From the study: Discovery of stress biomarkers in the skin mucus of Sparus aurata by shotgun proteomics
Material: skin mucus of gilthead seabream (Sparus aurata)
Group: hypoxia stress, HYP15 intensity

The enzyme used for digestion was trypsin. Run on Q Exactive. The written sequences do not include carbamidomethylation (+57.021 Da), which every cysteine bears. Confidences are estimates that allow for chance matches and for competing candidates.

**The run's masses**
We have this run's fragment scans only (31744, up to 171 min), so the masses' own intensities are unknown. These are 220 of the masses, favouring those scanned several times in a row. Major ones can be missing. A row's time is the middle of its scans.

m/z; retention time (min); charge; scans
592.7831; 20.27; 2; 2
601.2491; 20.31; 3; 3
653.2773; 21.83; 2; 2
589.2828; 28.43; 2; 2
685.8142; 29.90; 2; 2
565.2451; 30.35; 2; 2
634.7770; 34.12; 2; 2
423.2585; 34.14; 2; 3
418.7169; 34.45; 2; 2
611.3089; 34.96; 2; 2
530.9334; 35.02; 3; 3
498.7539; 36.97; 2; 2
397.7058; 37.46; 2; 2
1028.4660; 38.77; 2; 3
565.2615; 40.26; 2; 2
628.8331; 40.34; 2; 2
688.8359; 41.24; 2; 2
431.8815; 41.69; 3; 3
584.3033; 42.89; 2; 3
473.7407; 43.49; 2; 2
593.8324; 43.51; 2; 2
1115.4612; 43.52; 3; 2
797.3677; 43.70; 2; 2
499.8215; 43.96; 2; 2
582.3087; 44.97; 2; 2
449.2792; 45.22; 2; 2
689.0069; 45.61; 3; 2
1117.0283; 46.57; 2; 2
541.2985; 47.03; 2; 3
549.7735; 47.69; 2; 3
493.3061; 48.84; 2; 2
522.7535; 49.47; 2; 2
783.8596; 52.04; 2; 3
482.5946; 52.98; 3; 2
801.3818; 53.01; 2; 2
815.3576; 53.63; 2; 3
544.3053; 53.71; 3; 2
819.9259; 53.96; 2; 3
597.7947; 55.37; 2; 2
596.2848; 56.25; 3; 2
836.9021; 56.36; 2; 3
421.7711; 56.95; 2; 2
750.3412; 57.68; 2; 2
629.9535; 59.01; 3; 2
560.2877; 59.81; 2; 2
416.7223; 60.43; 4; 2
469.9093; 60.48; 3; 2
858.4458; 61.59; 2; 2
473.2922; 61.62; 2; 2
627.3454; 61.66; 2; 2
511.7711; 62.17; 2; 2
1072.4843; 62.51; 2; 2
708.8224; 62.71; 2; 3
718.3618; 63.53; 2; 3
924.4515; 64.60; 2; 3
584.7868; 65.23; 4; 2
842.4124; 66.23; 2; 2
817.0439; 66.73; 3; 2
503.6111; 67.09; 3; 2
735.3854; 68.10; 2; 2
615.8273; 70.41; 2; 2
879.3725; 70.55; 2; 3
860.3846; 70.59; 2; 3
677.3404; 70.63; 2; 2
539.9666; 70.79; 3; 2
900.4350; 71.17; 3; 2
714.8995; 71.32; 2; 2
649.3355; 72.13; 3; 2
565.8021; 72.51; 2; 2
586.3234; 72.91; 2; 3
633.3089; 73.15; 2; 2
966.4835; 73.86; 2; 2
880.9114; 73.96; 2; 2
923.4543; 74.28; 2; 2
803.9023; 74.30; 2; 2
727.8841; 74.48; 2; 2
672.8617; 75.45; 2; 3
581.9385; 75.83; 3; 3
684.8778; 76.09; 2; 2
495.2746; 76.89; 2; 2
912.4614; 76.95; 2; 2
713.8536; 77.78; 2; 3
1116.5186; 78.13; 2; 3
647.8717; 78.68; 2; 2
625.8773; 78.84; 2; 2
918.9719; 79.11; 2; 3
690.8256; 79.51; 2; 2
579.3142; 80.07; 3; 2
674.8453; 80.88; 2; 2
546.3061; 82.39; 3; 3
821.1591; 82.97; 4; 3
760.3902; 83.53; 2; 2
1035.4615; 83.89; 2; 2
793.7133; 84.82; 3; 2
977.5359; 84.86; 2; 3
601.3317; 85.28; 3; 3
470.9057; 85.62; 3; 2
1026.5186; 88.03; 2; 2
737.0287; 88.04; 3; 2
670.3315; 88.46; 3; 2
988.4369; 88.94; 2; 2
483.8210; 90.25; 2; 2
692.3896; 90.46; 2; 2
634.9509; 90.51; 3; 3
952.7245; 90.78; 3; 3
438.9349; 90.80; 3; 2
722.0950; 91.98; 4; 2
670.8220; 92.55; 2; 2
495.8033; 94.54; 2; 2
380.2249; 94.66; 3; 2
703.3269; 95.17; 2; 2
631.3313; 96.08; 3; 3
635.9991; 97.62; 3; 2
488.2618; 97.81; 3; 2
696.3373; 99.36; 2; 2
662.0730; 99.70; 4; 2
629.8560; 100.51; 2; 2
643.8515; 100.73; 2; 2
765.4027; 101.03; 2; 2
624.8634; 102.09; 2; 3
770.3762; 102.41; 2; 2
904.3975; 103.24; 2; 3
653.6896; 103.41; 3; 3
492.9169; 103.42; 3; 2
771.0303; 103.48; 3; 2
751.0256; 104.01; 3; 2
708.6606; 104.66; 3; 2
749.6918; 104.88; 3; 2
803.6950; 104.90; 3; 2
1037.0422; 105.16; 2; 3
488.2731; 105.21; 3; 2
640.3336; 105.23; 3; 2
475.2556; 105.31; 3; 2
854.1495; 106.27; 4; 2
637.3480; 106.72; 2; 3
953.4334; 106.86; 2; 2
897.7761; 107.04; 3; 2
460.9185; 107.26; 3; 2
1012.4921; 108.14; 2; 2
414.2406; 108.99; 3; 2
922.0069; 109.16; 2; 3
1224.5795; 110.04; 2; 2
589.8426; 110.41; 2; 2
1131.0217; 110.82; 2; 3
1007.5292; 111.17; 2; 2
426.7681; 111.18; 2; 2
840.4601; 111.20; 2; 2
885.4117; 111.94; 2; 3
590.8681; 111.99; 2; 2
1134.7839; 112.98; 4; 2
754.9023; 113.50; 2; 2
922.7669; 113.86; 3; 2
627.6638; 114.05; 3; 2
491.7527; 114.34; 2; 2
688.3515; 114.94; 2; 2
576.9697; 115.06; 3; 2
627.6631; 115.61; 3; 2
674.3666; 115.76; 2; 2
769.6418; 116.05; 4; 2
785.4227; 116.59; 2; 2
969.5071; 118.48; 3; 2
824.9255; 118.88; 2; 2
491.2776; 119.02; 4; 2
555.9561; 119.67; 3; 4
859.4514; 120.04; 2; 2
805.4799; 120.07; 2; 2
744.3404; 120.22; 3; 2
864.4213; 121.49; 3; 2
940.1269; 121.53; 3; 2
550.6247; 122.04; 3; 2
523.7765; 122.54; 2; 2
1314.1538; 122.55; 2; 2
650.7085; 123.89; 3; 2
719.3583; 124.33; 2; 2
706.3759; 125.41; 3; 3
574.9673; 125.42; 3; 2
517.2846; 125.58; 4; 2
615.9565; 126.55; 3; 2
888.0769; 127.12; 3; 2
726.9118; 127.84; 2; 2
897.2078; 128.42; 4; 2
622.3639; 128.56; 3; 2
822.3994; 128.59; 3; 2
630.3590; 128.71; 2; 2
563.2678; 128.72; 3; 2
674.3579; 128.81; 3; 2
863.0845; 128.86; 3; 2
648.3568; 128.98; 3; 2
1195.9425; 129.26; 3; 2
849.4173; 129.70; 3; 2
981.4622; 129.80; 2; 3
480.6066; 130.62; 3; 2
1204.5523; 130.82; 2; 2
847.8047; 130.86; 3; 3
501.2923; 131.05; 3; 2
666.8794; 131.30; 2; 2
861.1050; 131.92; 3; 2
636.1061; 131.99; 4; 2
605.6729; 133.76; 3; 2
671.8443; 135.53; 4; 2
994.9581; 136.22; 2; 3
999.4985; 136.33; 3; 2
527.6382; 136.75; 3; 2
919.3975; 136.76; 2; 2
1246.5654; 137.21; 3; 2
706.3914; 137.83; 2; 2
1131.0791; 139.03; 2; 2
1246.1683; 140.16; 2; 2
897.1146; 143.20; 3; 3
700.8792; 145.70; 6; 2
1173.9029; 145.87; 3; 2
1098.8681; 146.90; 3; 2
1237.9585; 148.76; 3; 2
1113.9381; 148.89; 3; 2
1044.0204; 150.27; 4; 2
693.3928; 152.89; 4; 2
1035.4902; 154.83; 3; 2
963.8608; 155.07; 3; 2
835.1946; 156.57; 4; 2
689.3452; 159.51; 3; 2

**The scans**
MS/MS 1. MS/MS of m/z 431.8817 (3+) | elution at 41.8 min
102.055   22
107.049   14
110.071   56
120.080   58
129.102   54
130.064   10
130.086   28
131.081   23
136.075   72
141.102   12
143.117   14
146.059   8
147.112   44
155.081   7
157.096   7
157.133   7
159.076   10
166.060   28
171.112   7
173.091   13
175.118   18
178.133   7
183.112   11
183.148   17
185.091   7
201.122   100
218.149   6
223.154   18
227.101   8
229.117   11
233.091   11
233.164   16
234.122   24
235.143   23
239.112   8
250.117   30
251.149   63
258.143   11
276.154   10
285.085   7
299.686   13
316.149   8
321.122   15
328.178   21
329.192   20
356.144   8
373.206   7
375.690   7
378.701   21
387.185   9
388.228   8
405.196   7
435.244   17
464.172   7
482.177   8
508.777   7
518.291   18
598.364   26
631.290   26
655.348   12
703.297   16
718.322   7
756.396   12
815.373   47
Labelled peaks: 147.112 (y1); 276.154 (y2); 405.196 (y3); 631.290 (y5); 316.149 (y5^2); 718.322 (y6); 815.373 (y7); 229.117 (b2); 129.102 (y1-H2O); 130.086 (y1-NH3); 258.143 (y2-H2O); 387.185 (y3-H2O); 201.122 (a2); 356.144 (PEE internal); 102.055 (immonium E); 110.071 (immonium H)
Assignment: DLLHPSPEEEK
Posterior probability: 0.95
Source protein: 40S ribosomal protein S27 (rps27.1, A0A671UM09)

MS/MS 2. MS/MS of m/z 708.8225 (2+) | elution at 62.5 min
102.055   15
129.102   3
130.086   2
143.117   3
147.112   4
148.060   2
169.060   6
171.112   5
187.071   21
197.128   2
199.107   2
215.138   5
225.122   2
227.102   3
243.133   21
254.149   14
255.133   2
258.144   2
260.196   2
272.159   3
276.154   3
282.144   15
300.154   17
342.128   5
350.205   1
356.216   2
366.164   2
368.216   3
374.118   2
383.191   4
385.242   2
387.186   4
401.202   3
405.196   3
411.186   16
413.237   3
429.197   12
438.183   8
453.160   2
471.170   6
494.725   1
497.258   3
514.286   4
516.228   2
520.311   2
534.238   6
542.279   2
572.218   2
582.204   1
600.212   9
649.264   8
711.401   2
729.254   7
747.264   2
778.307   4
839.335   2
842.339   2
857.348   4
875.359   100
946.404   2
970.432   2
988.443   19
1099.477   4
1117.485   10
Labelled peaks: 147.112 (y1); 276.154 (y2); 405.196 (y3); 534.238 (y4); 649.264 (y5); 778.307 (y6); 875.359 (y7); 438.183 (y7^2); 988.443 (y8); 494.725 (y8^2); 1117.485 (y9); 187.071 (b2); 300.154 (b3); 429.197 (b4); 542.279 (b5); 129.102 (y1-H2O); 130.086 (y1-NH3); 258.144 (y2-H2O); 387.186 (y3-H2O); 516.228 (y4-H2O); 857.348 (y7-H2O); 970.432 (y8-H2O); 1099.477 (y9-H2O); 169.060 (b2-H2O); 282.144 (b3-H2O); 411.186 (b4-H2O); 102.055 (a1); 272.159 (a3); 401.202 (a4); 514.286 (a5); 143.117 (GL-CO internal); 171.112 (GL internal); 199.107 (PE-CO internal); 215.138 (LE-CO internal); 225.122 (LE-H2O internal); 227.102 (PE internal); 243.133 (LE internal); 342.128 (PED internal); 356.216 (LEL internal); 374.118 (EDE internal); 413.237 (GLEL internal); 471.170 (PEDE internal); 600.212 (PEDEE internal); 729.254 (PEDEEE internal)
Assignment: EGLELPEDEEEK
Posterior probability: 0.99
Source protein: Heat shock protein 90, alpha (cytosolic), class B member 1 (HSP90AB1, A0A671UEE4)

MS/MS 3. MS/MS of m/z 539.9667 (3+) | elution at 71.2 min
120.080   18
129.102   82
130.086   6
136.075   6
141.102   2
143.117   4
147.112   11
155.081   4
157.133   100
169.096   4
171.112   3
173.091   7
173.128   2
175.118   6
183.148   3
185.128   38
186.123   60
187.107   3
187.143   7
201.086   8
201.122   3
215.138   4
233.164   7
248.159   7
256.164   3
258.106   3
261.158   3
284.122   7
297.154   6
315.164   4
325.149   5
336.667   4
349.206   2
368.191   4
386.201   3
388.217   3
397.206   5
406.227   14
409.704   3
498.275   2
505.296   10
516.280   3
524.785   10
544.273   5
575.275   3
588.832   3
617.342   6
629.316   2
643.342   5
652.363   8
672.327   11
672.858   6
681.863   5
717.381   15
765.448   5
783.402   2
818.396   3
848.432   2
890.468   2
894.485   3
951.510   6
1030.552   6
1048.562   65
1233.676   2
Labelled peaks: 147.112 (y1); 248.159 (y2); 349.206 (y3); 406.227 (y4); 505.296 (y5); 652.363 (y6); 765.448 (y7); 894.485 (y8); 951.510 (y9); 1048.562 (y10); 524.785 (y10^2); 588.832 (y11^2); 1233.676 (y12); 617.342 (y12^2); 681.863 (y13^2); 717.381 (y14^2); 185.128 (b2); 256.164 (b3); 129.102 (y1-H2O); 130.086 (y1-NH3); 388.217 (y4-H2O); 1030.552 (y10-H2O); 672.858 (y13-H2O^2); 157.133 (a2); 155.081 (PG internal); 173.091 (AE-CO internal); 186.123 (GK internal); 201.086 (AE internal); 233.164 (LF-CO internal); 258.106 (AEG internal); 261.158 (LF internal); 284.122 (PGE internal); 297.154 (EGK-H2O internal); 315.164 (EGK internal); 386.201 (AEGK internal); 397.206 (PGEL internal); 544.273 (PGELF internal); 643.342 (PGELFV internal); 120.080 (immonium F)
Assignment: ALAEGKPGELFVGTTK
Posterior probability: 0.99
Source protein: EMAP like 2 (EML2, A0A671WED7)

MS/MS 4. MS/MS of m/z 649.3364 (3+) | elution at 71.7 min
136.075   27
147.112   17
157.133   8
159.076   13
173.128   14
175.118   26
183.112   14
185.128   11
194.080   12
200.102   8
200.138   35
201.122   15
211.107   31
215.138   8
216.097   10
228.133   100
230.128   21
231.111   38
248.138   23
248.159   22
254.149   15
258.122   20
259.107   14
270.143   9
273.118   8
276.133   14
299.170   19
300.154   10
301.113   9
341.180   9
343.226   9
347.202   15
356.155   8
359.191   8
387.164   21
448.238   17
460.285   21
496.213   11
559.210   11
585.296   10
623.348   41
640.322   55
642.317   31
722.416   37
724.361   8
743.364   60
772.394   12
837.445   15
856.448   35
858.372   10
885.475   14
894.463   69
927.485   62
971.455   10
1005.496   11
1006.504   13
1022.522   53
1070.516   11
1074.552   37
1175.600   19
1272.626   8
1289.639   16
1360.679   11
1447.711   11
Labelled peaks: 147.112 (y1); 248.159 (y2); 448.238 (y4); 585.296 (y5); 642.317 (y6); 743.364 (y7); 856.448 (y8); 927.485 (y9); 1074.552 (y10); 1175.600 (y11); 1289.639 (y12); 1360.679 (y13); 1447.711 (y14); 724.361 (y14^2); 228.133 (b2); 299.170 (b3); 359.191 (y3-H2O); 1272.626 (y12-NH3); 772.394 (y15-NH3^2); 211.107 (b2-NH3); 640.322 (b7-NH3); 200.138 (a2); 157.133 (AI-CO internal); 159.076 (AS internal); 173.128 (SL-CO internal); 183.112 (SL-H2O internal); 185.128 (AI internal); 200.102 (QA internal); 201.122 (SL internal); 215.138 (IT internal); 216.097 (NT internal); 273.118 (SAN internal)
Assignment: VQASLSANTFAITGHAETK
Posterior probability: 0.99
Source protein: Transcription factor BTF3 (LOC115571890, A0A671VFF9)

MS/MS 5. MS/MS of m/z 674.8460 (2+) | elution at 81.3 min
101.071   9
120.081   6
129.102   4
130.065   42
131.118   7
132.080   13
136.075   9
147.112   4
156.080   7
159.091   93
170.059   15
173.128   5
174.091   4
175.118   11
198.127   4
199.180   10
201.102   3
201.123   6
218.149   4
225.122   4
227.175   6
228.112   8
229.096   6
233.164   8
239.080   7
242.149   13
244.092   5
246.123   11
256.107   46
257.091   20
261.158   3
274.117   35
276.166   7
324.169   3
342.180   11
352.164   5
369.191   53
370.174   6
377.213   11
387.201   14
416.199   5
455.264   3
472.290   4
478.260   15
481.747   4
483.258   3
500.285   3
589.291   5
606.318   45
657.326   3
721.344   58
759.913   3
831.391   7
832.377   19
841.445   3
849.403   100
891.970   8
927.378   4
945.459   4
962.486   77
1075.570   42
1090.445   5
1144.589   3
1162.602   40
Labelled peaks: 175.118 (y1); 276.166 (y2); 377.213 (y3); 478.260 (y4); 606.318 (y5); 721.344 (y6); 849.403 (y7); 962.486 (y8); 481.747 (y8^2); 1075.570 (y9); 1162.602 (y10); 274.117 (b2); 387.201 (b3); 500.285 (b4); 589.291 (y5-NH3); 831.391 (y7-H2O); 832.377 (y7-NH3); 416.199 (y7-H2O^2); 945.459 (y8-NH3); 1144.589 (y10-H2O); 256.107 (b2-H2O); 369.191 (b3-H2O); 246.123 (a2); 472.290 (a4); 173.128 (SL-CO internal); 199.180 (LL-CO internal); 201.123 (SL internal); 227.175 (LL internal); 242.149 (LQ internal); 244.092 (QD internal); 101.071 (immonium Q); 159.091 (immonium W)
Assignment: WSLLQDQTTTR
Posterior probability: 0.99
Source protein: Keratin 5 (LOC115584555, A0A671UA90) (or a close relative)

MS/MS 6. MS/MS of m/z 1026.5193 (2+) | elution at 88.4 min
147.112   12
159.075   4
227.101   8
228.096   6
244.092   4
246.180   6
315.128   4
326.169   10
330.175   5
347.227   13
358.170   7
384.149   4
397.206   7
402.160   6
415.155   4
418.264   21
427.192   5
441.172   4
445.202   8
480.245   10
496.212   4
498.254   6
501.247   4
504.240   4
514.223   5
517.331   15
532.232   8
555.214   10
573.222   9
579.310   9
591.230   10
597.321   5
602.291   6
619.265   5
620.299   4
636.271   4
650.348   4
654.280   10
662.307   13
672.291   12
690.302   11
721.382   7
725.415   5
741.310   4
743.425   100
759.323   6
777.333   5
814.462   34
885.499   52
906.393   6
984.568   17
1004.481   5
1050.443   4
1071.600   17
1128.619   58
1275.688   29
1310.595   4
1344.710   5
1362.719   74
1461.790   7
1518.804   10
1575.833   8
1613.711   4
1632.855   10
Labelled peaks: 147.112 (y1); 246.180 (y2); 347.227 (y3); 418.264 (y4); 517.331 (y5); 743.425 (y7); 814.462 (y8); 885.499 (y9); 984.568 (y10); 1071.600 (y11); 1128.619 (y12); 1275.688 (y13); 1362.719 (y14); 1461.790 (y15); 1518.804 (y16); 1575.833 (y17); 1632.855 (y18); 159.075 (b2); 591.230 (b8); 690.302 (b9); 777.333 (b10); 725.415 (y7-H2O); 1344.710 (y14-H2O); 228.096 (b3-H2O); 315.128 (b4-H2O); 402.160 (b5-H2O); 573.222 (b8-H2O); 672.291 (b9-H2O); 759.323 (b10-H2O); 906.393 (b11-H2O); 1050.443 (b13-H2O); 662.307 (a9); 227.101 (PE internal); 326.169 (PEV internal); 397.206 (APEV internal); 498.254 (PEVAT internal); 597.321 (PEVATV internal)
Assignment: ASSSSGGGVSFGSVAAPEVATVK
Posterior probability: 0.99
Source protein: Keratin, type II cytoskeletal 8-like (LOC115583920, A0A671XHD7) (or a close relative)

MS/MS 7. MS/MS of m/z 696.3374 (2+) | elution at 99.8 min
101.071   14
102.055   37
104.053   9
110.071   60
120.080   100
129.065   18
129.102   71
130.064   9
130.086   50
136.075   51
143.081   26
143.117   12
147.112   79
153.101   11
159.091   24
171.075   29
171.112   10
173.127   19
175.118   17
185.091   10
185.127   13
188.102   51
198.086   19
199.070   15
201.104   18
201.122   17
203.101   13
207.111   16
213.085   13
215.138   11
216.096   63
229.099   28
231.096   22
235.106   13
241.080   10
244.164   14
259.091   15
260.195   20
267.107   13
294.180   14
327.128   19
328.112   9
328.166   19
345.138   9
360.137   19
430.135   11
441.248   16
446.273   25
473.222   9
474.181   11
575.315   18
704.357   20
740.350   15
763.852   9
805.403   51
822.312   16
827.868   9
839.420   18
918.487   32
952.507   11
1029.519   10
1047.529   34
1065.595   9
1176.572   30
Labelled peaks: 147.112 (y1); 260.195 (y2); 446.273 (y3); 575.315 (y4); 704.357 (y5); 805.403 (y6); 918.487 (y7); 1047.529 (y8); 1176.572 (y9); 216.096 (b2); 345.138 (b3); 474.181 (b4); 129.102 (y1-H2O); 130.086 (y1-NH3); 1029.519 (y8-H2O); 198.086 (b2-H2O); 199.070 (b2-NH3); 327.128 (b3-H2O); 328.112 (b3-NH3); 188.102 (a2); 360.137 (TEE internal); 473.222 (TEEL internal); 102.055 (immonium E); 159.091 (immonium W)
Assignment: NTEELTEEWLK
Posterior probability: 0.99
Source protein: Glia maturation factor (gmfg, A0A671UPP9)

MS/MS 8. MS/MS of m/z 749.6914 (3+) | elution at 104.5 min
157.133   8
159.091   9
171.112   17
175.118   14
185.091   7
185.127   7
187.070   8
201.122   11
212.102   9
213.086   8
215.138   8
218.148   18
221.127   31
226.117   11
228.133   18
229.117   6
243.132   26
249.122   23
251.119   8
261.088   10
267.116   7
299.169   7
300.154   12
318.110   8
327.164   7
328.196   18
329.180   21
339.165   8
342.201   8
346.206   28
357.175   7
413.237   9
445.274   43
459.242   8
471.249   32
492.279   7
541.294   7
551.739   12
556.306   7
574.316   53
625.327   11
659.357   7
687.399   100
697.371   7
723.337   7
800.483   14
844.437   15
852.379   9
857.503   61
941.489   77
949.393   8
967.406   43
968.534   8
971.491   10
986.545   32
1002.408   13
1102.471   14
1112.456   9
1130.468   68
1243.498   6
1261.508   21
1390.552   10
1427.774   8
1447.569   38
Labelled peaks: 218.148 (y2); 346.206 (y3); 445.274 (y4); 574.316 (y5); 687.399 (y6); 800.483 (y7); 857.503 (y8); 986.545 (y9); 723.337 (b7); 852.379 (b8); 967.406 (b9); 1130.468 (b10); 1261.508 (b11); 1390.552 (b12); 1447.569 (b13); 201.122 (y2-NH3); 328.196 (y3-H2O); 329.180 (y3-NH3); 556.306 (y5-H2O); 968.534 (y9-H2O); 212.102 (b3-H2O); 949.393 (b9-H2O); 1112.456 (b10-H2O); 1243.498 (b11-H2O); 1102.471 (a10); 171.112 (GI internal); 187.070 (EG internal); 215.138 (EL-CO internal); 228.133 (LN internal); 229.117 (EV internal); 243.132 (EL internal); 261.088 (ME internal); 299.169 (VQA internal); 300.154 (EGI internal); 318.110 (MEG internal); 339.165 (ELN-H2O internal); 342.201 (LEV internal); 357.175 (ELN internal); 413.237 (EGIL internal)
Assignment: GATELNHEDYMEGILEVQAK
Posterior probability: 0.99
Source protein: Proteasome 26S subunit, ATPase 3 (PSMC3, A0A671U207)

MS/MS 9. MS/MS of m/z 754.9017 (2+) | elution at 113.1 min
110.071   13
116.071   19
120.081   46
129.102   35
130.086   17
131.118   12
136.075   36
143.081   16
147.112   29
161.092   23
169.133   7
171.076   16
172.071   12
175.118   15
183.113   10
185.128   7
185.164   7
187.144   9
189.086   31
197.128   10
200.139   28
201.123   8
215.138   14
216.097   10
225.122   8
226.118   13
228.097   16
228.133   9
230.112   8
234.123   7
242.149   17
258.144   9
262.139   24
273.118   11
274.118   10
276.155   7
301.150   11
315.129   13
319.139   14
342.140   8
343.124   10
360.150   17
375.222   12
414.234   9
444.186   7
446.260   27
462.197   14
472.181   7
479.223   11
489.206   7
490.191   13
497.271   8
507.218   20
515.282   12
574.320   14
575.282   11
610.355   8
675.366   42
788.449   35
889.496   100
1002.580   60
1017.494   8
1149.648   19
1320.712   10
Labelled peaks: 147.112 (y1); 262.139 (y2); 375.222 (y3); 446.260 (y4); 574.320 (y5); 675.366 (y6); 788.449 (y7); 889.496 (y8); 1002.580 (y9); 1149.648 (y10); 1320.712 (y12); 189.086 (b2); 360.150 (b4); 507.218 (b5); 129.102 (y1-H2O); 130.086 (y1-NH3); 171.076 (b2-H2O); 228.097 (b3-H2O); 342.140 (b4-H2O); 343.124 (b4-NH3); 489.206 (b5-H2O); 490.191 (b5-NH3); 161.092 (a2); 479.223 (a5); 172.071 (GN internal); 185.128 (AI internal); 187.144 (LT-CO internal); 197.128 (LT-H2O internal); 215.138 (LT internal); 230.112 (TQ internal); 273.118 (TGN internal); 301.150 (TQA internal); 319.139 (GNF internal); 414.234 (LTQA internal); 120.081 (immonium F)
Assignment: STGNFLTLTQAIDK
Posterior probability: 0.99
Source protein: Leucine--tRNA ligase, cytoplasmic (LARS1, A0A671UWT6)

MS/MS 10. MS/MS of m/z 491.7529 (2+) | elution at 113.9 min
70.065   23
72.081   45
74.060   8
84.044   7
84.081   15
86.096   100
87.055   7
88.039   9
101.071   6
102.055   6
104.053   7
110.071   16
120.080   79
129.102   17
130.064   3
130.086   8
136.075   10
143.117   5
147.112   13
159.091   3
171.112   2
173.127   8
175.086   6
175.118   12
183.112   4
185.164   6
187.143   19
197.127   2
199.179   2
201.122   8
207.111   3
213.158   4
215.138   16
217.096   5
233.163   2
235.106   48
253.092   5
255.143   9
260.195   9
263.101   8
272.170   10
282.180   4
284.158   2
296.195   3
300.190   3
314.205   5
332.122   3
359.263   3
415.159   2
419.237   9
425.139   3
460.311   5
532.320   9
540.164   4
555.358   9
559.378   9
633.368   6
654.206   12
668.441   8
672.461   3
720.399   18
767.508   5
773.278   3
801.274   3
Labelled peaks: 175.118 (y1); 272.170 (y2); 419.237 (y3); 532.320 (y4); 633.368 (y5); 720.399 (y6); 263.101 (b2); 255.143 (y2-NH3); 332.122 (b3-H2O); 88.039 (a1); 235.106 (a2); 187.143 (TL-CO internal); 197.127 (TL-H2O internal); 215.138 (TL internal); 70.065 (immonium P); 74.060 (immonium T); 86.096 (immonium L/I); 120.080 (immonium F)
Assignment: DFSTLFPR
Posterior probability: 0.99
Source protein: mitogen-activated protein kinase (mapk13, A0A671W2E9)

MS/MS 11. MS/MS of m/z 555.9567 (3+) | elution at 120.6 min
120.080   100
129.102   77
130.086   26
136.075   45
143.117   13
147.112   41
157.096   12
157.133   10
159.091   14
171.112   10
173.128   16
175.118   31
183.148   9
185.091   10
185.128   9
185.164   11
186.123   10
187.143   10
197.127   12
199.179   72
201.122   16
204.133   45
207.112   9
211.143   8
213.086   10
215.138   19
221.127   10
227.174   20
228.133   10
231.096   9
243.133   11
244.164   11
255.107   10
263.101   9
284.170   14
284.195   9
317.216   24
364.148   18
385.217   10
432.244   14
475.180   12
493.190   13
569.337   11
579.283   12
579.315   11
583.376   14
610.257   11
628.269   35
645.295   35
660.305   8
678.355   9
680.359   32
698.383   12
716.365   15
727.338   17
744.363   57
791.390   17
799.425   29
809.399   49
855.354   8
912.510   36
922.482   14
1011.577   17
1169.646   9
Labelled peaks: 147.112 (y1); 204.133 (y2); 317.216 (y3); 432.244 (y4); 579.315 (y5); 680.359 (y6); 809.399 (y7); 922.482 (y8); 645.295 (b5); 744.363 (b6); 129.102 (y1-H2O); 130.086 (y1-NH3); 186.123 (y2-H2O); 791.390 (y7-H2O); 628.269 (b5-NH3); 727.338 (b6-NH3); 716.365 (a6); 143.117 (IG-CO internal); 171.112 (IG internal); 213.086 (ET-H2O internal); 215.138 (IE-CO internal); 231.096 (ET internal); 243.133 (IE internal); 263.101 (FD internal); 364.148 (TFD internal); 493.190 (ETFD internal); 120.080 (immonium F); 159.091 (immonium W)
Assignment: KWDTNVIETFDIGK
Posterior probability: 0.99
Source protein: START domain-containing protein 10 (STARD10, A0A671VT45)
Likely also present: LLGVNGTVLTEALTHK, 3+, precursor 555.99. Ions: 227.174 (b2); 284.170 (y2); 284.195 (b3); 385.217 (y3); 569.337 (y5); 698.383 (y6); 799.425 (y7); 912.510 (y8); 1011.577 (y9); 1169.646 (y11)

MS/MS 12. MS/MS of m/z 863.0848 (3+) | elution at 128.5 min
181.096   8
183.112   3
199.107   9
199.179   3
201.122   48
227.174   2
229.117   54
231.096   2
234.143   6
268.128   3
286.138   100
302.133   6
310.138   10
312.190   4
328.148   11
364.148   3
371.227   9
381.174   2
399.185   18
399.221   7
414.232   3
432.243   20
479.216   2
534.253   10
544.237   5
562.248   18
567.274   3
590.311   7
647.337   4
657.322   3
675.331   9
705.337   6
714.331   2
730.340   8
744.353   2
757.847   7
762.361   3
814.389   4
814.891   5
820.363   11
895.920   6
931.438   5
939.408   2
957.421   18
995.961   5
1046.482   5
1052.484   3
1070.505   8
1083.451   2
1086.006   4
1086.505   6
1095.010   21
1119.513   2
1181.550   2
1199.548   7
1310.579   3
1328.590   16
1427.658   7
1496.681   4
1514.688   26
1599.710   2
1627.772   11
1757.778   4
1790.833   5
Labelled peaks: 234.143 (y2); 432.243 (y4); 590.311 (y6); 705.337 (y7); 820.363 (y8); 957.421 (y9); 479.216 (y9^2); 1070.505 (y10); 1199.548 (y11); 1328.590 (y12); 1427.658 (y13); 714.331 (y13^2); 1514.688 (y14); 757.847 (y14^2); 1627.772 (y15); 814.389 (y15^2); 1790.833 (y16); 895.920 (y16^2); 931.438 (y17^2); 995.961 (y18^2); 1046.482 (y19^2); 1095.010 (y20^2); 229.117 (b2); 286.138 (b3); 399.221 (b4); 414.232 (y4-H2O); 939.408 (y9-H2O); 1310.579 (y12-H2O); 1496.681 (y14-H2O); 1086.006 (y20-H2O^2); 1086.505 (y20-NH3^2); 268.128 (b3-H2O); 201.122 (a2); 371.227 (a4); 181.096 (PT-H2O internal); 199.107 (PT internal); 231.096 (TE internal); 302.133 (TEA internal); 310.138 (PTE-H2O internal); 312.190 (LPT internal); 328.148 (PTE internal); 364.148 (EAY internal); 399.185 (PTEA internal); 562.248 (PTEAY internal); 675.331 (PTEAYI internal); 814.891 (y15^2+i)
Assignment: DLGLPTEAYISVEEIHDDGTPTSK
Posterior probability: 0.99
Source protein: 26S proteasome non-ATPase regulatory subunit 7 (PSMD7, A0A671Y590)

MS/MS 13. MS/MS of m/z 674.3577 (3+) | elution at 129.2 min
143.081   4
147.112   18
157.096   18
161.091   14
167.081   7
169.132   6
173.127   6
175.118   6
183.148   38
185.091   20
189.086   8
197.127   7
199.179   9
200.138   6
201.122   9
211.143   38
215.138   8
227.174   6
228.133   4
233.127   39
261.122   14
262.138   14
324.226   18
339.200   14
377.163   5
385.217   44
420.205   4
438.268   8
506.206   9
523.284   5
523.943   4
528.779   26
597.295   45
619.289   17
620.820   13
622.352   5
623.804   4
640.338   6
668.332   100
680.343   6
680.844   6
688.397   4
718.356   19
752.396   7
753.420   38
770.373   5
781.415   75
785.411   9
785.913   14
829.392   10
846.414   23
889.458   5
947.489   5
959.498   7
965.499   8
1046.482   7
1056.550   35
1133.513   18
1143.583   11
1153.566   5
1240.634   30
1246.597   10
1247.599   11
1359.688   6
Labelled peaks: 147.112 (y1); 262.138 (y2); 377.163 (y3); 189.086 (y3^2); 506.206 (y4); 619.289 (y5); 718.356 (y6); 846.414 (y7); 959.498 (y8); 1056.550 (y9); 528.779 (y9^2); 1143.583 (y10); 1240.634 (y11); 620.820 (y11^2); 385.217 (b3); 597.295 (b5); 668.332 (b6); 781.415 (b7); 965.499 (b9); 829.392 (y7-NH3); 233.127 (b4-NH3^2); 947.489 (b9-H2O); 640.338 (a6); 753.420 (a7); 157.096 (PS-CO internal); 167.081 (PS-H2O internal); 183.148 (IP-CO internal); 185.091 (PS internal); 200.138 (QV-CO internal); 211.143 (IP internal); 228.133 (QV internal); 339.200 (PIQ internal); 438.268 (PIQV internal); 523.284 (PSPIQ internal); 622.352 (PSPIQV internal)
Assignment: RLDPDAIPSPIQVIEDDK
Posterior probability: 0.50
Not ruled out: RIDPDAIPSPIQVIEDDK, probability 0.50
These differ only by I and L, which have the same mass.
Source protein: SEC24 homolog C, COPII coat complex component (sec24c, A0A671WJJ9)
Likely also present: TSPYPLILSFENHVDSAK, 3+, precursor 673.35. Ions: 420.205 (y4); 770.373 (y7); 1046.482 (y9); 1133.513 (y10); 1246.597 (y11); 1359.688 (y12)

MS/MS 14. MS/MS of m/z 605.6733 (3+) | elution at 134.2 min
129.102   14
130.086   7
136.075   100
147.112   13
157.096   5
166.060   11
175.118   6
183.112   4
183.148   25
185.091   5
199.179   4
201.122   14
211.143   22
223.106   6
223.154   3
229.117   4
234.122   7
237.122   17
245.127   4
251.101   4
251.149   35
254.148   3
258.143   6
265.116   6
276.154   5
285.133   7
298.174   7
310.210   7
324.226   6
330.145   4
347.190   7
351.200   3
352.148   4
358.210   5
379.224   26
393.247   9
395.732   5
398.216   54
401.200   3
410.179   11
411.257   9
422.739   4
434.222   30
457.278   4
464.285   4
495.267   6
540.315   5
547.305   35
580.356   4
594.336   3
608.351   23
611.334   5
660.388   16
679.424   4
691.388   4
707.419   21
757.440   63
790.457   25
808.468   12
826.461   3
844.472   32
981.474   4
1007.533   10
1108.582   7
Labelled peaks: 147.112 (y1); 276.154 (y2); 347.190 (y3); 434.222 (y4); 547.305 (y5); 660.388 (y6); 757.440 (y7); 379.224 (y7^2); 844.472 (y8); 422.739 (y8^2); 1007.533 (y9); 1108.582 (y10); 251.149 (b2); 398.216 (b3); 495.267 (b4); 608.351 (b5); 707.419 (b6); 808.468 (b7); 691.388 (b12^2); 129.102 (y1-H2O); 130.086 (y1-NH3); 258.143 (y2-H2O); 826.461 (y8-H2O); 790.457 (b7-H2O); 395.732 (b7-H2O^2); 223.154 (a2); 580.356 (a5); 679.424 (a6); 157.096 (SP-CO internal); 183.112 (VT-H2O internal); 183.148 (PL-CO internal); 185.091 (SP internal); 201.122 (VT internal); 211.143 (PL internal); 223.106 (YS-CO internal); 237.122 (TY-CO internal); 245.127 (FP internal); 251.101 (YS internal); 265.116 (TY internal); 285.133 (HF internal); 298.174 (SPI internal); 310.210 (PLV internal); 324.226 (PII internal); 352.148 (TYS internal); 358.210 (FPL internal); 401.200 (ISAE internal); 411.257 (PLVT internal); 457.278 (FPLV internal); 611.334 (PIISAE internal); 136.075 (immonium Y)
Assignment: IHFPLVTYSPIISAEK
Posterior probability: 0.99
Source protein: Tubulin alpha chain (tuba5, A0A671U7Z7)

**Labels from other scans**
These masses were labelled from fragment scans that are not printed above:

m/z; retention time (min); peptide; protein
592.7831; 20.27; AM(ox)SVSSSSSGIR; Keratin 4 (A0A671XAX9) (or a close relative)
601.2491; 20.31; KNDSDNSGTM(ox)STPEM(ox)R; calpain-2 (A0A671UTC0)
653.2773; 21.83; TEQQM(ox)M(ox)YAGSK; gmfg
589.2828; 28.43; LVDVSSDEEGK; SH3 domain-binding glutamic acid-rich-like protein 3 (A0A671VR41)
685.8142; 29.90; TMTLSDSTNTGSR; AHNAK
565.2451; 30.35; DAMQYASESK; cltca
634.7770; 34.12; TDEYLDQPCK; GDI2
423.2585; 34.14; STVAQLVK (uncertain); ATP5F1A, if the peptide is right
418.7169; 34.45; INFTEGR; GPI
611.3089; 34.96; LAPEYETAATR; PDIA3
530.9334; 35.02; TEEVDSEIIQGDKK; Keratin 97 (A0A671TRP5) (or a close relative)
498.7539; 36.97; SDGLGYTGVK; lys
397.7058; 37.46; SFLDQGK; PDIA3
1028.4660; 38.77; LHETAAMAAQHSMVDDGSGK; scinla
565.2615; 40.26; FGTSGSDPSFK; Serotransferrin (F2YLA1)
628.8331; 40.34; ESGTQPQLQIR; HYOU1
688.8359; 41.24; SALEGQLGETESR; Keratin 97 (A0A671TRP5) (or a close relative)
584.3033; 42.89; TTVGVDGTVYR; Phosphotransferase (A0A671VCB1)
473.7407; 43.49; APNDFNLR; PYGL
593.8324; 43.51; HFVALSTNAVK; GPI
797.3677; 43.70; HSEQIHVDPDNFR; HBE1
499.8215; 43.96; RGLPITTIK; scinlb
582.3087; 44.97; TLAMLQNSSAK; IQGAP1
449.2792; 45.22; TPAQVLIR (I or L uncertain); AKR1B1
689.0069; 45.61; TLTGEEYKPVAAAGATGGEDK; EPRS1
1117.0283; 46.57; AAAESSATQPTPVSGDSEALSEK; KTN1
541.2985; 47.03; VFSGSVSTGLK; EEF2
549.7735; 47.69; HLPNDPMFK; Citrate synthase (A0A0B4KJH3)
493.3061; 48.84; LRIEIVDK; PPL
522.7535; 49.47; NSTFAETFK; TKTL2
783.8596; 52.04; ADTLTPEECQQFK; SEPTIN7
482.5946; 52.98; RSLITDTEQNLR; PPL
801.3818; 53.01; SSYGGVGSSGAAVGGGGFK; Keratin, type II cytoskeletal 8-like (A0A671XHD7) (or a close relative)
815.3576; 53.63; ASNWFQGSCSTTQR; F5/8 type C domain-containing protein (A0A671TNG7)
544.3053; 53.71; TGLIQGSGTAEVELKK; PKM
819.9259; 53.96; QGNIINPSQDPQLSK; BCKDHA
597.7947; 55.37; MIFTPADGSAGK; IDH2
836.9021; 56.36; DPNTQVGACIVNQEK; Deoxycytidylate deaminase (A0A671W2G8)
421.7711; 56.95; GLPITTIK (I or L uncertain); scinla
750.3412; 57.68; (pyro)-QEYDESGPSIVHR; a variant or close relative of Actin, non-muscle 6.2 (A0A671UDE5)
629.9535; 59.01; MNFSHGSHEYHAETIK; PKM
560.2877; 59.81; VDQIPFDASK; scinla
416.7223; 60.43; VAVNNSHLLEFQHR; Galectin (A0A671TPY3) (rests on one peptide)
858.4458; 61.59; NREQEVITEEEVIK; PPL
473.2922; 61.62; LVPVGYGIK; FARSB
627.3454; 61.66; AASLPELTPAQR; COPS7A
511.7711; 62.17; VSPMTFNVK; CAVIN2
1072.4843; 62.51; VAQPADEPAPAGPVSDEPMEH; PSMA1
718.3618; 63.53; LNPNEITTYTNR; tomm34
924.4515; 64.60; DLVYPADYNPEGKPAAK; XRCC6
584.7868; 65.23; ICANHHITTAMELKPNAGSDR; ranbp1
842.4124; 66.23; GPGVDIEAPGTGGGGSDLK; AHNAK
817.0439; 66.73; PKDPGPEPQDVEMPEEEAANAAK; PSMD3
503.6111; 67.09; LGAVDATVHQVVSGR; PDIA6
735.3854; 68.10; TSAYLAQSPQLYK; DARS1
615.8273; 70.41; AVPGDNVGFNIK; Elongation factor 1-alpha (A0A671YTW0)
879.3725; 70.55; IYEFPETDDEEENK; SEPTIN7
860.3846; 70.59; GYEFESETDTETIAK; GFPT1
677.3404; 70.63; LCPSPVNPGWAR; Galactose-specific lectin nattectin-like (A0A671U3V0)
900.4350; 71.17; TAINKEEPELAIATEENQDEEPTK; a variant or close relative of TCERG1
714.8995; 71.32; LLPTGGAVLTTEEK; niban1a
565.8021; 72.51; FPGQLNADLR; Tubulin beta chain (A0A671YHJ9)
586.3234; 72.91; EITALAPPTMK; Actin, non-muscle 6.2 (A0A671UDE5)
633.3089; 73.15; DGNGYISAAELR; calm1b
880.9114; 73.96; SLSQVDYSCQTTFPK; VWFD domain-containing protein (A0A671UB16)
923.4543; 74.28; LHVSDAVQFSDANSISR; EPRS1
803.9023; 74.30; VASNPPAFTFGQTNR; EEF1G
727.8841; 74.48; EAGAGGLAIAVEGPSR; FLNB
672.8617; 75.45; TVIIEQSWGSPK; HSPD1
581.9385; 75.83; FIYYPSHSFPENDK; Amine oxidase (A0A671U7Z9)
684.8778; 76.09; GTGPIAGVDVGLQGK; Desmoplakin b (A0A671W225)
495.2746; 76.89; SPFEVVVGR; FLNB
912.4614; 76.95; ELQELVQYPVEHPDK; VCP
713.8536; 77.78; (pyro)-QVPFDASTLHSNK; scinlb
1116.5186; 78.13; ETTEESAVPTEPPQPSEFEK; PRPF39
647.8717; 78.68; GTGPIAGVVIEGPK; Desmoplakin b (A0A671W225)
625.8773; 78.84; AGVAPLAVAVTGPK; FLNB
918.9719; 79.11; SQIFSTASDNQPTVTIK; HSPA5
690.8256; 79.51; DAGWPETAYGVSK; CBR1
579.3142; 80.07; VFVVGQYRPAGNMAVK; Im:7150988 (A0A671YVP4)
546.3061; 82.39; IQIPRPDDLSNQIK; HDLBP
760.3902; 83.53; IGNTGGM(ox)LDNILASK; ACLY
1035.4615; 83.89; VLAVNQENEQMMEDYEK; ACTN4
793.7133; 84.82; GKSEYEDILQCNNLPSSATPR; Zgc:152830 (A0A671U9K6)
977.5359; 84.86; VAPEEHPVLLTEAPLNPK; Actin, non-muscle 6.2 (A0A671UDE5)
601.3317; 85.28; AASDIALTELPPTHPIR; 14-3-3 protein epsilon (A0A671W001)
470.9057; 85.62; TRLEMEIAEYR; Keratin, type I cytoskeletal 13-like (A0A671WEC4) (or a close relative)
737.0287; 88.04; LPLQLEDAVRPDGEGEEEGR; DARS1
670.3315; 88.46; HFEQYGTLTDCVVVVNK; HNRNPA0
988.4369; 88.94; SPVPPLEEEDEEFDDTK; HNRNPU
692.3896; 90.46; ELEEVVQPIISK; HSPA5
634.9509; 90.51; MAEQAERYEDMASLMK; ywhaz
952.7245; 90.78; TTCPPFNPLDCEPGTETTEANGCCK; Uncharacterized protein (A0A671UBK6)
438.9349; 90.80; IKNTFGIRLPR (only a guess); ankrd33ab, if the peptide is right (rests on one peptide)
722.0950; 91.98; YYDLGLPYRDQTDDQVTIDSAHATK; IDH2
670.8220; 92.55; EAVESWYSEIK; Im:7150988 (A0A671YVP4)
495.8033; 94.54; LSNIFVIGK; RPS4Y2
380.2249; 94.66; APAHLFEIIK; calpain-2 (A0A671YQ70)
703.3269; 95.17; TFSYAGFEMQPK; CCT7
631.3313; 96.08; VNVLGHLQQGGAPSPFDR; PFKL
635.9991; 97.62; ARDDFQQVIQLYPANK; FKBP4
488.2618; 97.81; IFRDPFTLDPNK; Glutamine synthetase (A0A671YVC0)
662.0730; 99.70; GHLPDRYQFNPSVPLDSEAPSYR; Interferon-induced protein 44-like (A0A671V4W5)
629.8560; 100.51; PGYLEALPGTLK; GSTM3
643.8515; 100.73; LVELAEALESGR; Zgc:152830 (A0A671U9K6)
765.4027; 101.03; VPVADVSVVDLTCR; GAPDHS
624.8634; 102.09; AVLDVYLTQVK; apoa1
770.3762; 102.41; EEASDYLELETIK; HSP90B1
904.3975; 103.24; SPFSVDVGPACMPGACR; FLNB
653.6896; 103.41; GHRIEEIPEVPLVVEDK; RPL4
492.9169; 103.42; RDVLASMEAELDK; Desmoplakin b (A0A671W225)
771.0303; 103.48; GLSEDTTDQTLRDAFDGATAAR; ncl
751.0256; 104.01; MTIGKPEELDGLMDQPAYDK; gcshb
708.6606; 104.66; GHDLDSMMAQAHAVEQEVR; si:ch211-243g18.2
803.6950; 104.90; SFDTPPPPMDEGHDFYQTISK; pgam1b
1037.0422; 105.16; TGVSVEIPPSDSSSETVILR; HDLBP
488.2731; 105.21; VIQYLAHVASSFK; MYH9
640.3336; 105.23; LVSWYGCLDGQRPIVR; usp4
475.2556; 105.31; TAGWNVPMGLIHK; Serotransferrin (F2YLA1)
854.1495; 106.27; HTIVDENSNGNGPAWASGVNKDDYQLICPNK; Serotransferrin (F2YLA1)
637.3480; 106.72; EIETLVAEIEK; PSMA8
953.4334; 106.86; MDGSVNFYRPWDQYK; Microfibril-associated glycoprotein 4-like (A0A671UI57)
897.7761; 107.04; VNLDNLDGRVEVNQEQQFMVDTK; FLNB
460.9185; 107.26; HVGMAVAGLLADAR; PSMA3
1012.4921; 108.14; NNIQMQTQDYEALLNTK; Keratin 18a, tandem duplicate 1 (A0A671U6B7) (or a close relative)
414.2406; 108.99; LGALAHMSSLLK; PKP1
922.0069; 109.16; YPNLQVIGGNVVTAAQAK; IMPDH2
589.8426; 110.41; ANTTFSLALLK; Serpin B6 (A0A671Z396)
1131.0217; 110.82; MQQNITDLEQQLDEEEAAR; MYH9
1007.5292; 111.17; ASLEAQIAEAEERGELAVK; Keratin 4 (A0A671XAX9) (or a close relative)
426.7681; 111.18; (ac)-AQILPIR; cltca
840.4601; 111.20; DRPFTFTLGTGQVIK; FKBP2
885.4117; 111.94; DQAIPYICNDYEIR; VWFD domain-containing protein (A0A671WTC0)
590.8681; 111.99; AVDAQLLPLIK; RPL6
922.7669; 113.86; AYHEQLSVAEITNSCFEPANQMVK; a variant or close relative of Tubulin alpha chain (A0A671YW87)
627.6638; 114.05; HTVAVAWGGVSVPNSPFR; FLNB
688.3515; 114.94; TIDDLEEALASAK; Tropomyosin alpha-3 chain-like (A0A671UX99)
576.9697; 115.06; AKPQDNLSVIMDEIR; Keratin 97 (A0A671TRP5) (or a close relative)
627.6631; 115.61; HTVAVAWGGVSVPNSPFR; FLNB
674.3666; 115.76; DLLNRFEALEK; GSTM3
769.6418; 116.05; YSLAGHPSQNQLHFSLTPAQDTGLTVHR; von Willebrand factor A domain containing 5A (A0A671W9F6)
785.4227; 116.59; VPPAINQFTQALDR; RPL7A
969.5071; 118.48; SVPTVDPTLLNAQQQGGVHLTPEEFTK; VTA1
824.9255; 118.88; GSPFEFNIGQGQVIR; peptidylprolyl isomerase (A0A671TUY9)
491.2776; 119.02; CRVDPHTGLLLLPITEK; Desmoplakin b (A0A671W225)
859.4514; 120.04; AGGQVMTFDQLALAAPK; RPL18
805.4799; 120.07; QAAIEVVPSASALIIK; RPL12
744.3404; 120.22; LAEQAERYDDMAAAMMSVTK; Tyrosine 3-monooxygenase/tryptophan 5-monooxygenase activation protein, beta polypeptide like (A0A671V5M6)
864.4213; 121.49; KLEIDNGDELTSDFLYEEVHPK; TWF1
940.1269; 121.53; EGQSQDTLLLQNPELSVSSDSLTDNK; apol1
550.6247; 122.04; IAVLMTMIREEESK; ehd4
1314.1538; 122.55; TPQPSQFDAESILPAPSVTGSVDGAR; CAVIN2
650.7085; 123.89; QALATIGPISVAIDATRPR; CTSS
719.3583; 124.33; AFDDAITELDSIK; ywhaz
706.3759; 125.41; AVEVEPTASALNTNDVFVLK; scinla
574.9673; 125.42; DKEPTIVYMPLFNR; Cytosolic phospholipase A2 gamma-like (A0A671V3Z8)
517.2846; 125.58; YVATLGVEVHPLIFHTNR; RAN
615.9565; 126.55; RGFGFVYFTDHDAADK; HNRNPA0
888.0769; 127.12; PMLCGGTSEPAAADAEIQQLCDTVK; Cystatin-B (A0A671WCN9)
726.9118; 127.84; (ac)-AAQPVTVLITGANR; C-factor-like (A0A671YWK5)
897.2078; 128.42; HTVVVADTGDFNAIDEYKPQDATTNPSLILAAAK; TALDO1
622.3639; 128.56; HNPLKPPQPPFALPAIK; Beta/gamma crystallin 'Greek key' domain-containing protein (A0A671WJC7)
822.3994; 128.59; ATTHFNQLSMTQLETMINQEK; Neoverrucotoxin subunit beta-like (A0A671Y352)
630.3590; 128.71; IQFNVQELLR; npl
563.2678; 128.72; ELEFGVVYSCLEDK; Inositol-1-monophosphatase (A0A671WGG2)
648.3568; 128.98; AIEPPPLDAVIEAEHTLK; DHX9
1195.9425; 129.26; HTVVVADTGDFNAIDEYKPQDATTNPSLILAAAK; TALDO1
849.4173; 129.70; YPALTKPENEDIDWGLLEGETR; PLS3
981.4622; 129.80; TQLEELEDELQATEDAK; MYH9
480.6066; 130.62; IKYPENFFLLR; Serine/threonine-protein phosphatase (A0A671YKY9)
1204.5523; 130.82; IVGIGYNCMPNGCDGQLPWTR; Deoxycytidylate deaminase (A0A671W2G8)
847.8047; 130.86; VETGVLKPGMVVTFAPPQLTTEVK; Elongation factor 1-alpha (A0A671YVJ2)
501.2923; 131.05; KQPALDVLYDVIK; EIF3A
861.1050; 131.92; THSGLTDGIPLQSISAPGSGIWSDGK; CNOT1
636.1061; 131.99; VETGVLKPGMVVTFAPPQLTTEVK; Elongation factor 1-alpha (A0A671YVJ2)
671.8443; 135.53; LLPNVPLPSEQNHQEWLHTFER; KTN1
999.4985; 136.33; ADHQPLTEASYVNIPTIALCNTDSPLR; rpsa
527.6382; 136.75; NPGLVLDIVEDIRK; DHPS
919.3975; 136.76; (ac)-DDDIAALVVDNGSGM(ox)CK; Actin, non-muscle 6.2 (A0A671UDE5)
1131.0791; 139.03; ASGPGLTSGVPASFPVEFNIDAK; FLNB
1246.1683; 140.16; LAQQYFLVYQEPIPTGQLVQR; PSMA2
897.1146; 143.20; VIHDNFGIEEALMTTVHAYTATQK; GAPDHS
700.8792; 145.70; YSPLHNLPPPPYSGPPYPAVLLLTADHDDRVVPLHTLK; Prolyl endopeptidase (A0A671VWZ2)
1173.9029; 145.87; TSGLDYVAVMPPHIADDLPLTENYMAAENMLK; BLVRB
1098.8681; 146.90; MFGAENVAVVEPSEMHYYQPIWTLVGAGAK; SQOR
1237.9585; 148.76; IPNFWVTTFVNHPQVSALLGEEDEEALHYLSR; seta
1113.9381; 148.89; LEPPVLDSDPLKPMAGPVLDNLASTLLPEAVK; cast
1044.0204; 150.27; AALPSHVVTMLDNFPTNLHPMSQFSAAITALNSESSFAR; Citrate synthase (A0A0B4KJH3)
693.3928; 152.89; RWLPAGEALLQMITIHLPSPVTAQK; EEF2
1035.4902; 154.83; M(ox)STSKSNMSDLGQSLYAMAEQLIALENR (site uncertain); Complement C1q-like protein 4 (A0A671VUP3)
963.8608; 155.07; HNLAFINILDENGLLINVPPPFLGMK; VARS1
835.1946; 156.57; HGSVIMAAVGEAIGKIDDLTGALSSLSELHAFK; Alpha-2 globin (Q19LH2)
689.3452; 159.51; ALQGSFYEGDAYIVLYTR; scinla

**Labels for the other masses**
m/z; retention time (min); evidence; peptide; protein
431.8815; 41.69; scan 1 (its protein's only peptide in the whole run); DLLHPSPEEEK; rps27.1 (rests on one peptide)
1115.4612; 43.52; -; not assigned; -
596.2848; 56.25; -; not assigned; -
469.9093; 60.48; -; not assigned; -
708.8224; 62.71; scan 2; EGLELPEDEEEK; HSP90AB1
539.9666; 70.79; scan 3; ALAEGKPGELFVGTTK; EML2
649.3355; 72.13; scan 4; VQASLSANTFAITGHAETK; Transcription factor BTF3 (A0A671VFF9)
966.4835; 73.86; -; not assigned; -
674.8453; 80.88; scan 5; WSLLQDQTTTR; Keratin 5 (A0A671UA90) (or a close relative)
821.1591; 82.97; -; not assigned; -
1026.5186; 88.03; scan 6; ASSSSGGGVSFGSVAAPEVATVK; Keratin, type II cytoskeletal 8-like (A0A671XHD7) (or a close relative)
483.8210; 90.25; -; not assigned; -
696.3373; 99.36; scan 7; NTEELTEEWLK; gmfg
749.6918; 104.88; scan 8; GATELNHEDYMEGILEVQAK; PSMC3
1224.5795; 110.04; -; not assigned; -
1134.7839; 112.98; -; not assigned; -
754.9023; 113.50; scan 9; STGNFLTLTQAIDK; LARS1
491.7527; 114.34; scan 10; DFSTLFPR; mapk13
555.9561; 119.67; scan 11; KWDTNVIETFDIGK; STARD10
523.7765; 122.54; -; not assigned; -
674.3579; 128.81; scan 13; RLDPDAIPSPIQVIEDDK (I or L uncertain); sec24c
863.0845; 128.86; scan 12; DLGLPTEAYISVEEIHDDGTPTSK; PSMD7
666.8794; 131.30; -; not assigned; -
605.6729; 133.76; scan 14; IHFPLVTYSPIISAEK; tuba5
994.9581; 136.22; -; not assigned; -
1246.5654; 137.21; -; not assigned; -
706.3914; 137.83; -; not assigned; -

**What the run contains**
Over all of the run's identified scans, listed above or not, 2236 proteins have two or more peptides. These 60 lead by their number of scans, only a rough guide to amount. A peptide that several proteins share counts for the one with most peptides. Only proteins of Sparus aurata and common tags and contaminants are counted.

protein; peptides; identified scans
Actin, non-muscle 6.2 (LOC115581364, A0A671UDE5); 59; 643
Scinderin like a (scinla, A0A671V0U3); 47; 468
Desmoplakin b (LOC115591463, A0A671W225); 176; 329
Filamin B (FLNB, A0A671XMJ7); 105; 229
AHNAK nucleoprotein (AHNAK, A0A671VWS5); 135; 218
Keratin 5 (LOC115584555, A0A671UA90); 30; 208
Keratin, type I cytoskeletal 13-like (LOC115575999, A0A671WEC4); 59; 200
Periplakin (PPL, A0A671V0I1); 103; 198
Glyceraldehyde-3-phosphate dehydrogenase (GAPDHS, A0A671WFH9); 23; 195
Myosin-9 (MYH9, A0A671YF98); 101; 185
Heat shock protein 8 (HSPA8, A0A671U983); 47; 162
Elongation factor 1-alpha (LOC115578801, A0A671YTW0); 27; 162
Deoxycytidylate deaminase (LOC115581070, A0A671W2G8); 27; 150
Complement C1q-like protein 4 (LOC115589657, A0A671VUY3); 22; 138
Scinderin like b (scinlb, A0A671XSP4); 40; 135
Actinin alpha 4 (ACTN4, A0A671WKF9); 40; 131
Elongation factor 2 (EEF2, A0A671UK57); 44; 118
E1 ubiquitin-activating enzyme (uba1, A0A671UQN0); 50; 113
VWFD domain-containing protein (A0A671UB16); 40; 105
Envoplakin a (evpla, A0A671YGU6); 76; 102
Filamin A (flna, A0A671TL89); 68; 94
Inositol-1-monophosphatase (LOC115570187, A0A671WGG2); 24; 94
EF-hand domain-containing protein (A0A671W847); 11; 93
Clathrin heavy chain (cltca, A0A671V0B5); 55; 87
Cytoplasmic dynein 1 heavy chain 1 (DYNC1H1, A0A671V6I0); 78; 85
Myosin-9 (MYH9, A0A671YFK1); 54; 83
Calpastatin (cast, A0A671UB68); 34; 83
Plectin b (LOC115567390, A0A671WSJ2); 70; 80
Bifunctional glutamate/proline--tRNA ligase (EPRS1, A0A671YUF6); 49; 80
Alpha-1,4 glucan phosphorylase (PYGL, A0A671WEA0); 41; 80
Transitional endoplasmic reticulum ATPase (VCP, A0A671VWG5); 40; 79
14-3-3 domain-containing protein (ywhaz, A0A671TNW1); 19; 79
Kinectin 1 (KTN1, A0A671USY5); 49; 78
Transketolase (TKTL2, A0A671UQV0); 34; 76
Heat shock protein 90, alpha (cytosolic), class B member 1 (HSP90AB1, A0A671UEE4); 33; 75
Tubulin alpha chain (LOC115577038, A0A671YW87); 36; 74
Junction plakoglobin a (JUP, A0A671TTF4); 32; 72
WD repeat domain 1 (WDR1, A0A671UFW9); 26; 71
Protein disulfide-isomerase (P4HB, A0A671TLY7); 25; 71
Branched-chain-amino-acid aminotransferase (BCAT2, A0A671XCP9); 22; 70
Envoplakin-like (LOC115575925, A0A671TZM8); 51; 69
glutamine--fructose-6-phosphate transaminase (isomerizing) (GFPT1, A0A671UJ77); 28; 68
ATP synthase subunit beta (ATP5F1B, A0A671YXY2); 22; 66
Adenylyl cyclase-associated protein (CAP1, A0A671U7N5); 20; 66
14-3-3 domain-containing protein (ywhaq, A0A671YNB7); 17; 66
adenosylhomocysteinase (AHCY, A0A671UQ44); 21; 65
Glutathione S-transferase rho (LOC115579343, A0A671U158); 16; 64
Plastin-3 (PLS3, A0A671X3K8); 30; 63
Spectrin alpha chain, non-erythrocytic 1 (SPTAN1, A0A671Y1M2); 55; 62
IQ motif containing GTPase activating protein 1 (IQGAP1, A0A671W1W4); 40; 61
Protein disulfide-isomerase (PDIA3, A0A671XUZ4); 27; 60
phosphopyruvate hydratase (eno1b, A0A671XLL4); 23; 60
Fructose-bisphosphate aldolase (ALDOA, A0A671VEZ0); 19; 60
Anterior gradient 2 (AGR2, A0A671U4C8); 10; 59
Talin 1 (TLN1, A0A671YKN7); 45; 58
Vigilin (HDLBP, A0A671VJ82); 35; 58
Serotransferrin (Tf, F2YLA1); 25; 57
Proteasome activator complex subunit 1 (PSME1, A0A671VJZ2); 20; 56
Tubulin beta chain (A0A671YHJ9); 19; 56
Gelsolin (GSN, A0A671U3D8); 25; 55